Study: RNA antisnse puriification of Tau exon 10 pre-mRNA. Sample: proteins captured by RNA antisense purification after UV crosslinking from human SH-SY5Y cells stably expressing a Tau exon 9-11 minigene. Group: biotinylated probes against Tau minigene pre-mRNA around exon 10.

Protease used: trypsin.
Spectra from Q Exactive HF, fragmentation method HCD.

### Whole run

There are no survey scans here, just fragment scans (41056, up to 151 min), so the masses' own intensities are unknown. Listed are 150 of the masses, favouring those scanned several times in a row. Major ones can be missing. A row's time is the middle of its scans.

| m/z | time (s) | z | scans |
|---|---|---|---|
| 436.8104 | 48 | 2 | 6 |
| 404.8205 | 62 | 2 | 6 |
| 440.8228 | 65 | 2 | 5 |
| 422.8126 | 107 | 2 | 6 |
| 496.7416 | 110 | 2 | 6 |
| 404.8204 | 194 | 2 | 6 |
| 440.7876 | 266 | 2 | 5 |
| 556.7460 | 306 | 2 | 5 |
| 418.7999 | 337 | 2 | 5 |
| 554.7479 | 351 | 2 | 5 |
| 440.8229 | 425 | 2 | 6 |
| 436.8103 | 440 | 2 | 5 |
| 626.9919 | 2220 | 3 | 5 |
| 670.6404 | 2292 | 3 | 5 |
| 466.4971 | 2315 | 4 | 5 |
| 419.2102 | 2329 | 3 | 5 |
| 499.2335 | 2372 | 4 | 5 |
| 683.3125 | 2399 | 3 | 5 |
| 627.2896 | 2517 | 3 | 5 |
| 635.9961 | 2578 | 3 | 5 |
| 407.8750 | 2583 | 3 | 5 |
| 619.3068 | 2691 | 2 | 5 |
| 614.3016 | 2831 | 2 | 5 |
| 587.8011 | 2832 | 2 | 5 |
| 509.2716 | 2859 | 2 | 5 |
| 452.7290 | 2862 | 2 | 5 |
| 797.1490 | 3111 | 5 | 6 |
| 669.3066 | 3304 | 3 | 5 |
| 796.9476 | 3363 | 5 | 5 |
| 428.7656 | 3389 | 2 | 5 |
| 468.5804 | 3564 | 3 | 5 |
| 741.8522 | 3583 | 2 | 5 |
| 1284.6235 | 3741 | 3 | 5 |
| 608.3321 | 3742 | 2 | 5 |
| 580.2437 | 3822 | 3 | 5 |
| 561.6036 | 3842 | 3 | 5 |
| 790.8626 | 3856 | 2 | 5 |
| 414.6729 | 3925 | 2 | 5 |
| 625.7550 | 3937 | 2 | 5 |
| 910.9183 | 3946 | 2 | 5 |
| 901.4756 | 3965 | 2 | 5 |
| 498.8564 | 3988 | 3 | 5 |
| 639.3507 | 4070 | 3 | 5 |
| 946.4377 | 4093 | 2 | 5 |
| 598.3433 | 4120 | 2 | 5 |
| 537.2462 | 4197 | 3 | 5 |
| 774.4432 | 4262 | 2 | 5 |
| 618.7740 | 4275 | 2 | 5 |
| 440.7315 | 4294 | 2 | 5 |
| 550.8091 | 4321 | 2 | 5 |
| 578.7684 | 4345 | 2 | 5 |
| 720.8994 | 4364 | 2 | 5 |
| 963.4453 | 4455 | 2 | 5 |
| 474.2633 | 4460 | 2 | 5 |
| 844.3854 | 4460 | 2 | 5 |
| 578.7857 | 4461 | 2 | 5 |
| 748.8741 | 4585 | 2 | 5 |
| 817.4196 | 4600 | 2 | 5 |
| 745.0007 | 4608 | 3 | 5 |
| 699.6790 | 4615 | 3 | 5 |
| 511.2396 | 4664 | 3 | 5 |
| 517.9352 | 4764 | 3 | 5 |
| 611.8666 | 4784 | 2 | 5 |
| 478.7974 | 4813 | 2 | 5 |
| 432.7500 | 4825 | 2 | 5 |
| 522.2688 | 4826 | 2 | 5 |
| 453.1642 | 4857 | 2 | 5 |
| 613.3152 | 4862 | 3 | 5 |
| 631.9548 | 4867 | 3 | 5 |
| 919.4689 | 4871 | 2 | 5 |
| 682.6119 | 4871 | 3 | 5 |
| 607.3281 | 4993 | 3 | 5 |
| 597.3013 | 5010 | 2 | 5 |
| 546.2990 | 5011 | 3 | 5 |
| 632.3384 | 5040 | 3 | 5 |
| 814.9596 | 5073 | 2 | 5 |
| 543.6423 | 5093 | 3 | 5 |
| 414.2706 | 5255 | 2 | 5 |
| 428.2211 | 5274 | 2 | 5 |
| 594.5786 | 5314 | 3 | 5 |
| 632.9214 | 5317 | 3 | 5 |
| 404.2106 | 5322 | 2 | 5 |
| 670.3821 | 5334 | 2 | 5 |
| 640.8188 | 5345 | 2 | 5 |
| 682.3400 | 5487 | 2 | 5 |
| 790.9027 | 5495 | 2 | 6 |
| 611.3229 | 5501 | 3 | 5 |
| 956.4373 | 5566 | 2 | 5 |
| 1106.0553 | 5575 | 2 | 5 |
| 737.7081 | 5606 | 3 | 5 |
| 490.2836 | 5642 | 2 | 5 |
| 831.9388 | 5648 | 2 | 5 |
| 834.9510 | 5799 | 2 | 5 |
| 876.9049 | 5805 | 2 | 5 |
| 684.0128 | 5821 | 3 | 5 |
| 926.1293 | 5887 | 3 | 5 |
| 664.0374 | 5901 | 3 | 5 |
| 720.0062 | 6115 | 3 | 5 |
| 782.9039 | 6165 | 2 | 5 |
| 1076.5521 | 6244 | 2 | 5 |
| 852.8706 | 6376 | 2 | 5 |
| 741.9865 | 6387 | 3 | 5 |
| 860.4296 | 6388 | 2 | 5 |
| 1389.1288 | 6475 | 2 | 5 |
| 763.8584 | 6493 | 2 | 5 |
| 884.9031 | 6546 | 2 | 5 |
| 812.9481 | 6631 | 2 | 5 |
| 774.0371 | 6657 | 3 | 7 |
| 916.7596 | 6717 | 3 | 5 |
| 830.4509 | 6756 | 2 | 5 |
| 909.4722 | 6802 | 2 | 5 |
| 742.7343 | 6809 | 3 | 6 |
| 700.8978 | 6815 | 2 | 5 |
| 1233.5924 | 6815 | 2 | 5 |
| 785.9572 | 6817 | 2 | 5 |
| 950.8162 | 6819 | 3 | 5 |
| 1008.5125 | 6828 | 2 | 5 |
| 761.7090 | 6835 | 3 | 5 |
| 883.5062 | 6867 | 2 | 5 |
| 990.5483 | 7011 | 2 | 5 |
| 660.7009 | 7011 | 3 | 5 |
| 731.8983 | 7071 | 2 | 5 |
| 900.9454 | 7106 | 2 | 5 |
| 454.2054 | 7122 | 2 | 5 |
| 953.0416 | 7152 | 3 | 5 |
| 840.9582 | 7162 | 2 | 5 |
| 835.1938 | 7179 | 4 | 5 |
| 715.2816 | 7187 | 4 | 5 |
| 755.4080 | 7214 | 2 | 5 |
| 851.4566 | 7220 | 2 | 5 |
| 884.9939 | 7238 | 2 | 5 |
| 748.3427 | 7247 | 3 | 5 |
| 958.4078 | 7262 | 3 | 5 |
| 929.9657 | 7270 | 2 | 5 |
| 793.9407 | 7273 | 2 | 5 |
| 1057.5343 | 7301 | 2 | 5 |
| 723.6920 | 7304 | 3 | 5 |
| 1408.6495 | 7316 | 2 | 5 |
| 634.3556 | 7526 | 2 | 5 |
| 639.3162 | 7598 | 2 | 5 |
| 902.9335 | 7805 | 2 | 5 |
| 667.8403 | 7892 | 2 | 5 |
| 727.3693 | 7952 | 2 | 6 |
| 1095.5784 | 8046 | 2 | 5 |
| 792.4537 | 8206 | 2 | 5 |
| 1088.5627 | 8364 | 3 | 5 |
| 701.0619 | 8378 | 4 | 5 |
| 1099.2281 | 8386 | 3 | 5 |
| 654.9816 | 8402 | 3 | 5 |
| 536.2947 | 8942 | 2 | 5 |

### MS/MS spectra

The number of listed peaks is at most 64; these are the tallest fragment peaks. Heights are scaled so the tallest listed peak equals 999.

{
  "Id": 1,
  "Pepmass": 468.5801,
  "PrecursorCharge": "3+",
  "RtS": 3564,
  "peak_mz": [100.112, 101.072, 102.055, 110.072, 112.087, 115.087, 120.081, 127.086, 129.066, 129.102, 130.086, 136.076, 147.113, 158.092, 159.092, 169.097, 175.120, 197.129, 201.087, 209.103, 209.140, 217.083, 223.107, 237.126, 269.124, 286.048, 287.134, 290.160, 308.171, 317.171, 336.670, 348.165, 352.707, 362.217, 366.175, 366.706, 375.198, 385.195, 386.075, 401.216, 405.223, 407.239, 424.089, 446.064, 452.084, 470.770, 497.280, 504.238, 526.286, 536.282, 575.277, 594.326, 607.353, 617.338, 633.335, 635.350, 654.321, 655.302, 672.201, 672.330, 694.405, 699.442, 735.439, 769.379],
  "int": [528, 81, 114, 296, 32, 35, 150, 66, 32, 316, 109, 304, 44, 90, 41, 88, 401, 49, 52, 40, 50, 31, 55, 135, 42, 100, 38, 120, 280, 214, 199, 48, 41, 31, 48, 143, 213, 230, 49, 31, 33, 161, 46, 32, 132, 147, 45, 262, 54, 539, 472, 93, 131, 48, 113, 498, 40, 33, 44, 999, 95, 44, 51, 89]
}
Top hit: GIHVEVPPAEAER
Match confidence: near certain, 99%
From: Electron transfer flavoprotein subunit beta (ETFB, P38117)
Peak assignments: 102.055 = E immonium; 110.072 = H immonium; 112.087 = R-NH3 immonium; 158.092 = y1-NH3; 169.097 = PA internal; 175.120 = y1; 197.129 = VP internal; 201.087 = AE internal; 287.134 = y2-NH3; 290.160 = b3-H2O; 308.171 = b3; 336.670 = y6++; 348.165 = HVE-H2O internal; 366.175 = HVE internal; 366.706 = b7++; 375.198 = y3; 385.195 = y7++; 407.239 = b4; 504.238 = y4; 536.282 = b5; 575.277 = y5; 607.353 = a6; 617.338 = b6-H2O; 635.350 = b6; 654.321 = y6-H2O; 655.302 = y6-NH3; 672.330 = y6; 769.379 = y7

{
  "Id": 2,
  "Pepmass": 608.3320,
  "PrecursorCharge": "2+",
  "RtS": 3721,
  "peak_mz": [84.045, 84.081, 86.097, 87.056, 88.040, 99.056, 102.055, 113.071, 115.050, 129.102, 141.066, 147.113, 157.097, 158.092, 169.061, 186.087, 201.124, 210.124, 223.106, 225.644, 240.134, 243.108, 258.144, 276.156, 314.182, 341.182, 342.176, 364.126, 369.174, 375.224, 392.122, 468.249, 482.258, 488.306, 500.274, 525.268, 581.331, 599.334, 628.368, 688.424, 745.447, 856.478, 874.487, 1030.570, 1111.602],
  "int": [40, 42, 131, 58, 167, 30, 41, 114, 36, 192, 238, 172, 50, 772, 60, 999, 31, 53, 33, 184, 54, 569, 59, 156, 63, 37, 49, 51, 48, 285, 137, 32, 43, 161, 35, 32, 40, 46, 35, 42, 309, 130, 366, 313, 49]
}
Top hit: NAGVEGSLIVEK
Match confidence: near certain, 99%
From: 60 kDa heat shock protein, mitochondrial (HSPD1, P10809)
Peak assignments: 84.045 = E-H2O immonium; 84.081 = K-NH3 immonium; 86.097 = L/I immonium; 87.056 = a1; 102.055 = E immonium; 129.102 = y1-H2O; 147.113 = y1; 157.097 = GV internal; 158.092 = a2; 169.061 = b2-NH3; 186.087 = b2; 201.124 = SL internal; 243.108 = b3; 258.144 = y2-H2O; 276.156 = y2; 314.182 = a4; 342.176 = b4; 375.224 = y3; 488.306 = y4; 688.424 = y6; 745.447 = y7; 856.478 = y8-H2O; 874.487 = y8; 1030.570 = y10

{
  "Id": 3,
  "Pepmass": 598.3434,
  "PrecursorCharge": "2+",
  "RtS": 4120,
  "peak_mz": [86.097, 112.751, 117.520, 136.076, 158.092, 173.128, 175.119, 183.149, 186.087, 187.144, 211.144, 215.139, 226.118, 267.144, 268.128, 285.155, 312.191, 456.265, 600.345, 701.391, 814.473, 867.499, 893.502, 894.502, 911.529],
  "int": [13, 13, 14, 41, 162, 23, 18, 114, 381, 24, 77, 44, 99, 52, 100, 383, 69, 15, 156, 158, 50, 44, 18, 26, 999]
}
Top hit: NAVPITPTLNR
Match confidence: near certain, 99%
From: Alpha-S2-casein (CSN1S2, P02663, Bos taurus), a common contaminant
Peak assignments: 86.097 = L/I immonium; 158.092 = a2; 175.119 = y1; 183.149 = PI-CO internal; 186.087 = b2; 187.144 = IT-CO internal; 211.144 = PI internal; 215.139 = IT internal; 267.144 = b3-H2O; 268.128 = b3-NH3; 285.155 = b3; 312.191 = PIT internal; 456.265 = y8++; 600.345 = y5; 701.391 = y6; 814.473 = y7; 894.502 = y8-NH3; 911.529 = y8

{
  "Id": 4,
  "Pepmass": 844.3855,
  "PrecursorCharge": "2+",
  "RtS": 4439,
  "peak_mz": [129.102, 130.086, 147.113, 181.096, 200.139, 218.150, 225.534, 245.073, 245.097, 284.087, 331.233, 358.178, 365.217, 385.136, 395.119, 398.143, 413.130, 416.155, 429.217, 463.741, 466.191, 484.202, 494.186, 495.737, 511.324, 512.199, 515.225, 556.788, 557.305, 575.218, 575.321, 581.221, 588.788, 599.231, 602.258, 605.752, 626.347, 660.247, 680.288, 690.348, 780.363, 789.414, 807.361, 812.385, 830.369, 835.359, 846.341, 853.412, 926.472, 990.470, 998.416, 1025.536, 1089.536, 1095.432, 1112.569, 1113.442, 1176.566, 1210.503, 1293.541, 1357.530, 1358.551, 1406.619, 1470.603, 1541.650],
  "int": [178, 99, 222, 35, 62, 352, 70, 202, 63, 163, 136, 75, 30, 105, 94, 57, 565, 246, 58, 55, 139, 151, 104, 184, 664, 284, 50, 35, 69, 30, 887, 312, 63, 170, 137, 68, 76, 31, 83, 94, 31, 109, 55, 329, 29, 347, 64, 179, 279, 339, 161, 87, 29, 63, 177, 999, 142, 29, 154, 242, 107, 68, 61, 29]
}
Top hit: [Gln->pyro-Glu]-QGDEVSVHYDPM[Oxidation]IAK
Match confidence: near certain, 99%
From: Methylcrotonoyl-CoA carboxylase subunit alpha, mitochondrial (MCCC1, Q96RQ3)
Peak assignments: 129.102 = y1-H2O; 130.086 = y1-NH3; 147.113 = y1; 200.139 = y2-H2O; 218.150 = y2; 245.097 = PM[Oxidation] internal; 284.087 = b3; 331.233 = y3; 358.178 = PM[Oxidation]I internal; 385.136 = a4; 395.119 = b4-H2O; 413.130 = b4; 416.155 = HYD internal; 429.217 = PM[Oxidation]IA internal; 463.741 = y8-CH4SO++; 484.202 = a5; 494.186 = b5-H2O; 495.737 = y8++; 511.324 = y5-CH4SO; 512.199 = b5; 515.225 = VHYD internal; 556.788 = y10-CH4SO++; 575.321 = y5; 581.221 = b6-H2O; 588.788 = y10++; 599.231 = b6; 605.752 = b11++; 626.347 = y6-CH4SO; 680.288 = b7-H2O; 690.348 = y6; 780.363 = y14-NH3++; 789.414 = y7-CH4SO; 807.361 = a8; 812.385 = precursor-CH4SO++; 835.359 = b8; 853.412 = y7; 926.472 = y8-CH4SO; 990.470 = y8; 998.416 = b9; 1025.536 = y9-CH4SO; 1089.536 = y9; 1095.432 = b10-H2O; 1112.569 = y10-CH4SO; 1113.442 = b10; 1176.566 = y10; 1210.503 = b11; 1293.541 = b12-CH4SO; 1357.530 = b12; 1406.619 = b13-CH4SO; 1470.603 = b13; 1541.650 = b14

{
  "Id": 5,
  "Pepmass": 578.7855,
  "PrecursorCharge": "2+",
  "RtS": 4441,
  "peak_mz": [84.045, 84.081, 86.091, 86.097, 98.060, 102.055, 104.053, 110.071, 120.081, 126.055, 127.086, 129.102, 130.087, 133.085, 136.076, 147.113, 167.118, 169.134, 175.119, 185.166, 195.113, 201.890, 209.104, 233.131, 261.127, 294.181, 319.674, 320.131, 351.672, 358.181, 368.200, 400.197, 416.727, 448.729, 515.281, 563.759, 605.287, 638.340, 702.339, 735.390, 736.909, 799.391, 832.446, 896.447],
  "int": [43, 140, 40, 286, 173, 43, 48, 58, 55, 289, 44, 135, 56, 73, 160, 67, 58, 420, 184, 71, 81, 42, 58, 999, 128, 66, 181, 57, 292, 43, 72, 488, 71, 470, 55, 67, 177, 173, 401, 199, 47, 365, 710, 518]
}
Top hit: M[Oxidation]LPPPPM[Oxidation]WR
Match confidence: near certain, 98%
From: RNA-binding protein with serine-rich domain 1 (RNPS1, Q15287)
Peak assignments: 86.097 = L/I immonium; 104.053 = M immonium; 167.118 = PP-CO internal; 175.119 = y1; 195.113 = PP internal; 233.131 = a2; 261.127 = b2; 294.181 = b3-CH4SO; 319.674 = y5-CH4SO++; 351.672 = y5++; 358.181 = b3; 368.200 = y6-CH4SO++; 400.197 = y6++; 416.727 = y7-CH4SO++; 448.729 = y7++; 605.287 = y4; 638.340 = y5-CH4SO; 702.339 = y5; 735.390 = y6-CH4SO; 799.391 = y6; 832.446 = y7-CH4SO; 896.447 = y7

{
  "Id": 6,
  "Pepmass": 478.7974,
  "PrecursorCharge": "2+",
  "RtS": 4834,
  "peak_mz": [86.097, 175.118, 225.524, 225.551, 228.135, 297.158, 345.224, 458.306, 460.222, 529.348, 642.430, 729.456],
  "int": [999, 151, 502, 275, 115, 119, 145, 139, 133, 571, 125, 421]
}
Top hit: LNSLAIGLR
Match confidence: near certain, 99%
From: Delta-1-pyrroline-5-carboxylate synthase (ALDH18A1, P54886)
Peak assignments: 86.097 = L/I immonium; 175.118 = y1; 228.135 = b2; 297.158 = b3-H2O; 345.224 = y3; 458.306 = y4; 529.348 = y5; 642.430 = y6; 729.456 = y7

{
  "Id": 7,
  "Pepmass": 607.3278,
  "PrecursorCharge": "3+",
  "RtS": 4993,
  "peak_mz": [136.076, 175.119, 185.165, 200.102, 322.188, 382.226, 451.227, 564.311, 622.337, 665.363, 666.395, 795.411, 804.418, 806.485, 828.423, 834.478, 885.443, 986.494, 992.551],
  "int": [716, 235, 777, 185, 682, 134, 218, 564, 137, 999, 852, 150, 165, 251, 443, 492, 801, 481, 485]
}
Top hit: LVARPEPATGYTLEFR
Match confidence: near certain, 99%
From: Fascin (FSCN1, Q16658)
Peak assignments: 136.076 = Y immonium; 175.119 = y1; 185.165 = a2; 322.188 = y2; 382.226 = b7++; 451.227 = y3; 564.311 = y4; 665.363 = y5; 666.395 = b6; 795.411 = y14-H2O++; 804.418 = y14++; 806.485 = a8; 828.423 = y6; 834.478 = b8; 885.443 = y7; 986.494 = y8; 992.551 = b10

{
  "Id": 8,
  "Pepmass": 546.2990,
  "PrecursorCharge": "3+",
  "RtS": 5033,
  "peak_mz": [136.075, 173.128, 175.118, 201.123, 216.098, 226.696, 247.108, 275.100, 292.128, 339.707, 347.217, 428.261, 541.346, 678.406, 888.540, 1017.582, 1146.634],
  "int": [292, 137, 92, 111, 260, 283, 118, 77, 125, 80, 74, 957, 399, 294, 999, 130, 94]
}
Top hit: LSQYQEPLHLPGVR
Match confidence: near certain, 99%
From: Propionyl-CoA carboxylase alpha chain, mitochondrial (PCCA, P05165)
Peak assignments: 136.075 = Y immonium; 173.128 = a2; 175.118 = y1; 201.123 = b2; 216.098 = SQ internal; 292.128 = QY internal; 339.707 = y6++; 428.261 = y4; 541.346 = y5; 678.406 = y6; 888.540 = y8; 1017.582 = y9

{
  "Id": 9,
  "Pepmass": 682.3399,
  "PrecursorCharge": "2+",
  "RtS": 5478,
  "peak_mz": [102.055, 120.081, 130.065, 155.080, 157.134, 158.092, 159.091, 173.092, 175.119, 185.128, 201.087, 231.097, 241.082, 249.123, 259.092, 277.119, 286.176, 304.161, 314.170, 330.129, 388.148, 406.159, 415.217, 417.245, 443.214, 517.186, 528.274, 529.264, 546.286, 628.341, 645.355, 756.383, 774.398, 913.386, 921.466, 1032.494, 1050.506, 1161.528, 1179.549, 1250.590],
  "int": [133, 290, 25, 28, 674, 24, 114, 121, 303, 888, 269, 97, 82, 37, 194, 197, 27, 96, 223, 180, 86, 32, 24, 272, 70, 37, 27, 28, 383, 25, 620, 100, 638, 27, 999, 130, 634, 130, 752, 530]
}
Top hit: IAEEFEVELER
Match confidence: near certain, 99%
From: Pyruvate carboxylase, mitochondrial (PC, P11498)
Peak assignments: 102.055 = E immonium; 120.081 = F immonium; 157.134 = a2; 158.092 = y1-NH3; 173.092 = AE-CO internal; 175.119 = y1; 185.128 = b2; 201.087 = AE internal; 231.097 = EE-CO internal; 241.082 = EE-H2O internal; 249.123 = EF-CO internal; 259.092 = EE internal; 277.119 = EF internal; 286.176 = a3; 304.161 = y2; 314.170 = b3; 330.129 = AEE internal; 388.148 = EEF-H2O internal; 406.159 = EEF internal; 415.217 = a4; 417.245 = y3; 443.214 = b4; 528.274 = y4-H2O; 529.264 = y4-NH3; 546.286 = y4; 645.355 = y5; 756.383 = y6-H2O; 774.398 = y6; 921.466 = y7; 1032.494 = y8-H2O; 1050.506 = y8; 1179.549 = y9; 1250.590 = y10

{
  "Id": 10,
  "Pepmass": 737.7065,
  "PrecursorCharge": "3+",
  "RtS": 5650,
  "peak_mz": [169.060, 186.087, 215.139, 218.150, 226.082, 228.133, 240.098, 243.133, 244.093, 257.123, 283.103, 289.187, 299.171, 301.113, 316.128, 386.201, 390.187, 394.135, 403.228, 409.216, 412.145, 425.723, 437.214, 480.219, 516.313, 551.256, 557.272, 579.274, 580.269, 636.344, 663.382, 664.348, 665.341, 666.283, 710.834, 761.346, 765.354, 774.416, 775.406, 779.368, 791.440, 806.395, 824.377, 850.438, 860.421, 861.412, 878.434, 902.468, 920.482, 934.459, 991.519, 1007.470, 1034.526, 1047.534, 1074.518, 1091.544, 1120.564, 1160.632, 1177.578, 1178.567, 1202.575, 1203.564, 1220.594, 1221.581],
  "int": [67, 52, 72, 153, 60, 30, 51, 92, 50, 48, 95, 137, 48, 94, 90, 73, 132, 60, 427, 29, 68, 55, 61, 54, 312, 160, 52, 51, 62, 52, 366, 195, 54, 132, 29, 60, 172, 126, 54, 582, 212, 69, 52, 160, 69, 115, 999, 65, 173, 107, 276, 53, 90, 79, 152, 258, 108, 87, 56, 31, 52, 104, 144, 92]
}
Top hit: LGEHNIDVLEGNEQFINAAK
Match confidence: near certain, 99%
From: Trypsin (P00761, Sus scrofa), a common contaminant
Peak assignments: 186.087 = NA internal; 215.139 = LE-CO internal; 218.150 = y2; 226.082 = NE-H2O internal; 228.133 = NI internal; 243.133 = LE internal; 244.093 = NE internal; 257.123 = NAA internal; 283.103 = EGN-H2O internal; 289.187 = y3; 299.171 = INA internal; 301.113 = EGN internal; 386.201 = y4-NH3; 390.187 = b7++; 403.228 = y4; 409.216 = a4; 437.214 = b4; 480.219 = HNID internal; 516.313 = y5; 551.256 = b5; 663.382 = y6; 710.834 = b13++; 774.416 = y7-NH3; 779.368 = b7; 791.440 = y7; 850.438 = a8; 860.421 = b8-H2O; 861.412 = b8-NH3; 878.434 = b8; 902.468 = y8-H2O; 920.482 = y8; 991.519 = b9; 1034.526 = y9; 1074.518 = y10-NH3; 1091.544 = y10; 1120.564 = b10; 1177.578 = b11; 1202.575 = y11-H2O; 1203.564 = y11-NH3; 1220.594 = y11
Probably mixed in: WELLQQVDTSTR, charge 2, m/z 738.38; its peaks: 316.128 = b2; 579.274 = y5; 806.395 = y7; 934.459 = y8; 1047.534 = y9; 1160.632 = y10

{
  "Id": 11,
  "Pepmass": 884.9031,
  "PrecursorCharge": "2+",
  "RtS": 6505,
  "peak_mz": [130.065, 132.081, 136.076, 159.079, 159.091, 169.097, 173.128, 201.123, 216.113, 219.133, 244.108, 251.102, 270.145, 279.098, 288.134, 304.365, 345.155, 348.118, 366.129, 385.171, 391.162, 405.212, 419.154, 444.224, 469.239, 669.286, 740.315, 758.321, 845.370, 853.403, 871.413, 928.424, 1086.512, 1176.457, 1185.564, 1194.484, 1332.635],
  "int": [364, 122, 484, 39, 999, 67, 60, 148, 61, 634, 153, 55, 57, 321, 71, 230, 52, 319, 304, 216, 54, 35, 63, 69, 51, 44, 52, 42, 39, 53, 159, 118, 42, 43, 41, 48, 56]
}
Top hit: YDSAPATDGSGTALGWTV
Match confidence: very likely, 90%
From: Streptavidin (P22629, Streptomyces avidinii), a common contaminant
Peak assignments: 136.076 = Y immonium; 159.091 = W immonium; 169.097 = AP internal; 201.123 = y2-H2O; 216.113 = GW-CO internal; 219.133 = y2; 244.108 = GW internal; 251.102 = a2; 270.145 = PAT internal; 279.098 = b2; 288.134 = WT internal; 345.155 = GWT internal; 348.118 = b3-H2O; 366.129 = b3; 385.171 = PATD internal; 405.212 = y3; 419.154 = b4-H2O; 444.224 = y4-H2O; 1194.484 = b13; 1332.635 = y14

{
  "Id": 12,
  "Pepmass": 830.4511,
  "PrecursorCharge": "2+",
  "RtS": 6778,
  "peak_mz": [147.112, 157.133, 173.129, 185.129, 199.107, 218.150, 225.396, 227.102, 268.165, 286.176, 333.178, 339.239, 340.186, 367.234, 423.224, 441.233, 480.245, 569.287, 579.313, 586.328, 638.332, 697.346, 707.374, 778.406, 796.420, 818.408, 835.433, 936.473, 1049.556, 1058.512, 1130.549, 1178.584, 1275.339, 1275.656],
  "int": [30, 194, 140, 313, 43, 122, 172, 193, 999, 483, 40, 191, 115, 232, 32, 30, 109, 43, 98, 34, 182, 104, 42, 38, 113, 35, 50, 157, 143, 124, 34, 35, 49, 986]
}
Top hit: ALTVPELTQQVFDAK
Match confidence: near certain, 99%
From: Tubulin beta chain (TUBB, P07437)
Peak assignments: 147.112 = y1; 157.133 = a2; 185.129 = b2; 199.107 = PE-CO internal; 218.150 = y2; 227.102 = PE internal; 268.165 = b3-H2O; 286.176 = b3; 333.178 = y3; 340.186 = PEL internal; 367.234 = b4-H2O; 441.233 = PELT internal; 480.245 = y4; 579.313 = y5; 638.332 = y11++; 697.346 = PELTQQ internal; 707.374 = y6; 818.408 = y7-NH3; 835.433 = y7; 936.473 = y8; 1049.556 = y9; 1178.584 = y10; 1275.656 = y11

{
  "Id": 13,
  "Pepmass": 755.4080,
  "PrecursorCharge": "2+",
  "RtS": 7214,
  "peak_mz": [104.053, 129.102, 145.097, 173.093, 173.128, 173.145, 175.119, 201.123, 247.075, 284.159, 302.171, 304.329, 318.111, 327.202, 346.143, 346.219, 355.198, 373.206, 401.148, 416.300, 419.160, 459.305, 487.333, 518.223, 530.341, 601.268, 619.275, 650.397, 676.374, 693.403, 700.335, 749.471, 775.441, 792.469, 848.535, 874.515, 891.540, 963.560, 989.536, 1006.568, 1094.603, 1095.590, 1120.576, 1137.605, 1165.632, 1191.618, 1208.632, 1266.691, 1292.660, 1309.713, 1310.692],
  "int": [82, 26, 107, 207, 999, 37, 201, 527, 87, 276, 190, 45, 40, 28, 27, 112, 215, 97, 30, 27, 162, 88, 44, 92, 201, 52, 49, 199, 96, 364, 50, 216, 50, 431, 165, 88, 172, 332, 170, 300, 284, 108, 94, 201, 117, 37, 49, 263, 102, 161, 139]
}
Top hit: TVTAMDVVYALK[Carbamyl]R
Match confidence: very likely, 90%
From: Histone H4 (H4C1, P62805)
Peak assignments: 104.053 = M immonium; 145.097 = TA-CO internal; 173.093 = TA internal; 173.128 = a2; 175.119 = y1; 201.123 = b2; 247.075 = MD internal; 284.159 = b3-H2O; 302.171 = b3; 318.111 = AMD internal; 346.143 = MDV internal; 346.219 = y2; 355.198 = b4-H2O; 373.206 = b4; 419.160 = TAMD internal; 459.305 = y3; 530.341 = y4; 601.268 = b6-H2O; 619.275 = b6; 676.374 = y5-NH3; 693.403 = y5; 700.335 = b7-H2O; 775.441 = y6-NH3; 792.469 = y6; 874.515 = y7-NH3; 891.540 = y7; 989.536 = y8-NH3; 1006.568 = y8; 1120.576 = y9-NH3; 1137.605 = y9; 1191.618 = y10-NH3; 1208.632 = y10; 1292.660 = y11-NH3

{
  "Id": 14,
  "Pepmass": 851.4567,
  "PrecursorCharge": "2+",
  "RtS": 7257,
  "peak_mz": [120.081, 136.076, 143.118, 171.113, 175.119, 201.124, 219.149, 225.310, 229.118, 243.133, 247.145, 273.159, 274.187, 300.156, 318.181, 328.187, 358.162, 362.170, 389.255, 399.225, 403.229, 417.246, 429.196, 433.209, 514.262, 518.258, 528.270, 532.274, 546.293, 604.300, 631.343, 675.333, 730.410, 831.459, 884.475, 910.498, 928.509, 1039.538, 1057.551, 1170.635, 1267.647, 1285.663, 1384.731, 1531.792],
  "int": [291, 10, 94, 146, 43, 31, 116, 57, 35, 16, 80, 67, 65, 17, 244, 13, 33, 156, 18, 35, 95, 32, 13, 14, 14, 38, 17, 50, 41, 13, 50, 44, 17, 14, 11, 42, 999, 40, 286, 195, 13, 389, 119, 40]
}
Top hit: AVFVDLEPTVIDEVR
Match confidence: near certain, 99%
From: Tubulin alpha-1B chain (TUBA1B, P68363) (or a close relative)
Peak assignments: 120.081 = F immonium; 143.118 = a2; 171.113 = b2; 175.119 = y1; 201.124 = TV internal; 219.149 = VF-CO internal; 229.118 = DL internal; 243.133 = LE internal; 247.145 = VF internal; 274.187 = y2; 318.181 = b3; 328.187 = VDL internal; 358.162 = DLE internal; 362.170 = FVD internal; 389.255 = a4; 403.229 = y3; 417.246 = b4; 514.262 = b5-H2O; 518.258 = y4; 532.274 = b5; 631.343 = y5; 730.410 = y6; 831.459 = y7; 910.498 = y8-H2O; 928.509 = y8; 1039.538 = y9-H2O; 1057.551 = y9; 1170.635 = y10; 1267.647 = y11-H2O; 1285.663 = y11; 1384.731 = y12; 1531.792 = y13

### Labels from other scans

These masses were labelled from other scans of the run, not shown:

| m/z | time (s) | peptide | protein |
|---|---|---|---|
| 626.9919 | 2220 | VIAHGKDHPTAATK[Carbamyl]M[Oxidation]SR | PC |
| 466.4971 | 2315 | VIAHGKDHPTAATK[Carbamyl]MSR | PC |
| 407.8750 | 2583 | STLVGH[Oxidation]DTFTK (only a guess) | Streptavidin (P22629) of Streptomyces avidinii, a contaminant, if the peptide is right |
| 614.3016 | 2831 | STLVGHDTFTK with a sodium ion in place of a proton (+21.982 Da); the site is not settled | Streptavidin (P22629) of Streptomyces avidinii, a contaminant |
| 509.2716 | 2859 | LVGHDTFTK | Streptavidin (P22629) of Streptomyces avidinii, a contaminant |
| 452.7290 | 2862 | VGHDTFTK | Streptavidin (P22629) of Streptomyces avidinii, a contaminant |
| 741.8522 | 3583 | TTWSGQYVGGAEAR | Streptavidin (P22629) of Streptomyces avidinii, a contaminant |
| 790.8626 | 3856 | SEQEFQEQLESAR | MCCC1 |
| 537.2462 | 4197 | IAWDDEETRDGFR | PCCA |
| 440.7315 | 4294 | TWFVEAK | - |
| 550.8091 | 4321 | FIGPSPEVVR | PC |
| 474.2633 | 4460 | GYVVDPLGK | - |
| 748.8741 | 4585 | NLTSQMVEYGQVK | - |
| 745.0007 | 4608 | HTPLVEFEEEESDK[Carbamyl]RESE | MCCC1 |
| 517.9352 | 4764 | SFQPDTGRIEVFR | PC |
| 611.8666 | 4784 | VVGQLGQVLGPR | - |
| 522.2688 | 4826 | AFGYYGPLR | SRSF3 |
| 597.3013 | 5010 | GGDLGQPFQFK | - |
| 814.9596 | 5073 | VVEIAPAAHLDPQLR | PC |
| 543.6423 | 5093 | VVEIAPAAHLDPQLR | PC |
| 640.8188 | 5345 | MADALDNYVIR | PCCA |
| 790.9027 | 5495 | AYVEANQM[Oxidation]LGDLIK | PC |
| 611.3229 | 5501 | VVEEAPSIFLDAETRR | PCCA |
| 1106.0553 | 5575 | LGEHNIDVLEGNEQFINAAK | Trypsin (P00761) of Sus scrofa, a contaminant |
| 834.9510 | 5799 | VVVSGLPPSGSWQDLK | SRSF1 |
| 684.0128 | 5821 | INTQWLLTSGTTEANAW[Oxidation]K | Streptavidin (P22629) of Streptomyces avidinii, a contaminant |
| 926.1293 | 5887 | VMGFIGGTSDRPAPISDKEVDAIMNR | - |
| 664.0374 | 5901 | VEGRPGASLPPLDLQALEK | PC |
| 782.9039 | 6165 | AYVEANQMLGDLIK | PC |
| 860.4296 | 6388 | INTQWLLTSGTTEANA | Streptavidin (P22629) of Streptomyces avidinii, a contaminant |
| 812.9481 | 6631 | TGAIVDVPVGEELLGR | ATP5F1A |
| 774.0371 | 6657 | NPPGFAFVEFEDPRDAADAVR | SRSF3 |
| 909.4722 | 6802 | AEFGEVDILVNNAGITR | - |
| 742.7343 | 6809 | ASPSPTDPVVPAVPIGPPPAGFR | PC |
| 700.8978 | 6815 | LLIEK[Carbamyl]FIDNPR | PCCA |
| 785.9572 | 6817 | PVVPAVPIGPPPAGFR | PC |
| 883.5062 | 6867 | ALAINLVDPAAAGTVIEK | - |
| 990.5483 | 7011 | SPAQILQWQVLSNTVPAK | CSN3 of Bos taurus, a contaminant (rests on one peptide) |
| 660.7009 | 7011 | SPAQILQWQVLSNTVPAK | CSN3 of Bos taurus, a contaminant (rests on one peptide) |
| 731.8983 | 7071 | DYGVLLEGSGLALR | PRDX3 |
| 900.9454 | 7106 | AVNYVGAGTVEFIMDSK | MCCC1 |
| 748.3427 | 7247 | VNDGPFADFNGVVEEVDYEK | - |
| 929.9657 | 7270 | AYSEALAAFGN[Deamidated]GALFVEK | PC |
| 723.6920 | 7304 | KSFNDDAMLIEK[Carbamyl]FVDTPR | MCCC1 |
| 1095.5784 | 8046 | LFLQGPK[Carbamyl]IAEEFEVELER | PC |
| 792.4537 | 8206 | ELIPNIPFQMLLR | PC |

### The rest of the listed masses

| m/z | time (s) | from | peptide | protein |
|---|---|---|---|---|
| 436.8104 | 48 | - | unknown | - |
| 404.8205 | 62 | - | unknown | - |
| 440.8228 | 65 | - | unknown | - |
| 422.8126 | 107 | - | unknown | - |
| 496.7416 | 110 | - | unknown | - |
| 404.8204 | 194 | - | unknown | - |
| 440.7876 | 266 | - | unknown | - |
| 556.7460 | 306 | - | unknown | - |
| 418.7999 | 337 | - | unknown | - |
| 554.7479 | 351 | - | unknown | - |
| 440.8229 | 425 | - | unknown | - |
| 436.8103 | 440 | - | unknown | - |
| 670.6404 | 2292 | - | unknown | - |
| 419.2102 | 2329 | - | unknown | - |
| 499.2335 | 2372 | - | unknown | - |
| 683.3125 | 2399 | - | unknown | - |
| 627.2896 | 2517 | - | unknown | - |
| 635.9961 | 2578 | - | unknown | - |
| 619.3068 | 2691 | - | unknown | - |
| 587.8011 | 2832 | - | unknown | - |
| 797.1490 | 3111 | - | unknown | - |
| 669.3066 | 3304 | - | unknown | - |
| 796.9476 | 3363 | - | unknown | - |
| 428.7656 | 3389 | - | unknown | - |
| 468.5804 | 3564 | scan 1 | GIHVEVPPAEAER | ETFB |
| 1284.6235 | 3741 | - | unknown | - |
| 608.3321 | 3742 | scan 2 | NAGVEGSLIVEK | HSPD1 |
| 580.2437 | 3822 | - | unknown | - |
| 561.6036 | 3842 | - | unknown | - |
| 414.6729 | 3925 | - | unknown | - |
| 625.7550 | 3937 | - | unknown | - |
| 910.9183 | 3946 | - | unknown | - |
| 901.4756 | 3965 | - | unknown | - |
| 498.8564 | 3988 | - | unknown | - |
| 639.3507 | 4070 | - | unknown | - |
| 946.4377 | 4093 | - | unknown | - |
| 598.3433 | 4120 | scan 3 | NAVPITPTLNR | CSN1S2 of Bos taurus, a contaminant |
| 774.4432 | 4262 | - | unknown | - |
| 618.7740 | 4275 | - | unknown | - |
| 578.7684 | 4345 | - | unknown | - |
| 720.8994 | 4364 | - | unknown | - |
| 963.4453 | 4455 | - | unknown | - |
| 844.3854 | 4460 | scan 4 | [Gln->pyro-Glu]-QGDEVSVHYDPM[Oxidation]IAK | MCCC1 |
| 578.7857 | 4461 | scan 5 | M[Oxidation]LPPPPM[Oxidation]WR | RNPS1 |
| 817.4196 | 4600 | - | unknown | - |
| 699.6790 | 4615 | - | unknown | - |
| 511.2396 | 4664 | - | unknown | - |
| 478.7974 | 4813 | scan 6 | LNSLAIGLR | ALDH18A1 |
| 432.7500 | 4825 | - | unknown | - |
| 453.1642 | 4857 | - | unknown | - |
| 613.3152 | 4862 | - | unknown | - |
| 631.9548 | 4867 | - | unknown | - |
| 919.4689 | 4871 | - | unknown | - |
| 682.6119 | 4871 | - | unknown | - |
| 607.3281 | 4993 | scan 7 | LVARPEPATGYTLEFR | FSCN1 |
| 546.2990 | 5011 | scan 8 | LSQYQEPLHLPGVR | PCCA |
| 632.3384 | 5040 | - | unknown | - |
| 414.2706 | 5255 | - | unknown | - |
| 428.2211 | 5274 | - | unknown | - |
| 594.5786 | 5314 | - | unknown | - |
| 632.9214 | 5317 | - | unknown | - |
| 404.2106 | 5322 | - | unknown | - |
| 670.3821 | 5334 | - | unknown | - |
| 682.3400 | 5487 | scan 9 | IAEEFEVELER | PC |
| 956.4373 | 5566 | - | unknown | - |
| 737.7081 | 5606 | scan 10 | LGEHNIDVLEGNEQFINAAK | Trypsin (P00761) of Sus scrofa, a contaminant |
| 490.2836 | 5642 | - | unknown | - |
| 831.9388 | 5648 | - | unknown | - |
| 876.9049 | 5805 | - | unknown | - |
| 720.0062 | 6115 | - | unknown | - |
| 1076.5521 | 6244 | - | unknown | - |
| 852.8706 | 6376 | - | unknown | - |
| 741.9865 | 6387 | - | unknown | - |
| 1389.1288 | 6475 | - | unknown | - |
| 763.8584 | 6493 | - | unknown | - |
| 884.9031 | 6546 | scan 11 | YDSAPATDGSGTALGWTV | Streptavidin (P22629) of Streptomyces avidinii, a contaminant |
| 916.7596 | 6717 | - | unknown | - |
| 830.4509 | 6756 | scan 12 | ALTVPELTQQVFDAK | TUBB |
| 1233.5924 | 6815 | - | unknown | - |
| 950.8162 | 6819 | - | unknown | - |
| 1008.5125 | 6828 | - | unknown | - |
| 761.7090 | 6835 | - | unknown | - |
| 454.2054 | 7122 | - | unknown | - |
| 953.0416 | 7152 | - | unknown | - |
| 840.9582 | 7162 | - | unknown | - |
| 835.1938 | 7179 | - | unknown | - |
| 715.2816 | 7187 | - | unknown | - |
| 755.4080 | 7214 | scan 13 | TVTAMDVVYALK[Carbamyl]R | H4C1 |
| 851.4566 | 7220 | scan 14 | AVFVDLEPTVIDEVR | TUBA1B (or a close relative) |
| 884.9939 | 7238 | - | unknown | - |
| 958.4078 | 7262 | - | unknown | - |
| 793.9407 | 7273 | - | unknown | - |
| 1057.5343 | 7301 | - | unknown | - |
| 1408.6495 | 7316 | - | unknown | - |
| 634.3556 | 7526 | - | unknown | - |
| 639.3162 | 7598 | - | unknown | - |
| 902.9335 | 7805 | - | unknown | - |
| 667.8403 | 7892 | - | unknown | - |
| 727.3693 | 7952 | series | probably a PEG-type polymer or detergent, in a series with steps of C2H4O | - |
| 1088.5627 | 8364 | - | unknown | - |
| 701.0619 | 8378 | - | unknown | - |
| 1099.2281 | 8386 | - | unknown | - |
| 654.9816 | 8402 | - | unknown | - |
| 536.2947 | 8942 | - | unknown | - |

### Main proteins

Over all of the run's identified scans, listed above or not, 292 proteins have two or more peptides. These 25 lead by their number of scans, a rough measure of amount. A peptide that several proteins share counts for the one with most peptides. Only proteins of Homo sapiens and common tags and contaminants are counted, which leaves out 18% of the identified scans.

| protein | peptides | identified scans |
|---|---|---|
| Streptavidin (P22629, Streptomyces avidinii), a common contaminant | 58 | 1909 |
| Pyruvate carboxylase, mitochondrial (PC, P11498) | 90 | 482 |
| Methylcrotonoyl-CoA carboxylase subunit alpha, mitochondrial (MCCC1, Q96RQ3) | 45 | 230 |
| Propionyl-CoA carboxylase alpha chain, mitochondrial (PCCA, P05165) | 44 | 204 |
| 60 kDa heat shock protein, mitochondrial (HSPD1, P10809) | 31 | 78 |
| Keratin, type II cytoskeletal 1 (KRT1, P04264), a common contaminant | 27 | 74 |
| Acetyl-CoA carboxylase 1 (ACACA, Q13085) | 46 | 72 |
| Trypsin (P00761, Sus scrofa), a common contaminant | 9 | 54 |
| Stress-70 protein, mitochondrial (HSPA9, P38646) | 24 | 52 |
| Elongation factor Tu, mitochondrial (TUFM, P49411) | 16 | 47 |
| Keratin, type I cytoskeletal 10 (KRT10, P13645), a common contaminant | 21 | 45 |
| Propionyl-CoA carboxylase beta chain, mitochondrial (PCCB, P05166) | 21 | 44 |
| Heat shock protein 75 kDa, mitochondrial (TRAP1, Q12931) | 20 | 44 |
| Keratin, type I cytoskeletal 9 (KRT9, P35527), a common contaminant | 20 | 42 |
| Methylcrotonoyl-CoA carboxylase beta chain, mitochondrial (MCCC2, Q9HCC0) | 18 | 42 |
| Histone H4 (H4C1, P62805) | 12 | 42 |
| Alpha-S1-casein (CSN1S1, P02662, Bos taurus), a common contaminant | 9 | 35 |
| ATP synthase F(1) complex subunit alpha, mitochondrial (ATP5F1A, P25705) | 17 | 34 |
| Leucine-rich PPR motif-containing protein, mitochondrial (LRPPRC, P42704) | 24 | 32 |
| ATP synthase F(1) complex subunit beta, mitochondrial (ATP5F1B, P06576) | 14 | 31 |
| Serine/arginine-rich splicing factor 1 (SRSF1, Q07955) | 9 | 31 |
| Histone H2B type 1-D (H2BC5, P58876) (or a close relative) | 9 | 28 |
| RNA-binding protein with serine-rich domain 1 (RNPS1, Q15287) | 7 | 28 |
| Isoleucine--tRNA ligase, mitochondrial (IARS2, Q9NSE4) | 16 | 25 |
| Histone H1.2 (H1-2, P16403) | 13 | 25 |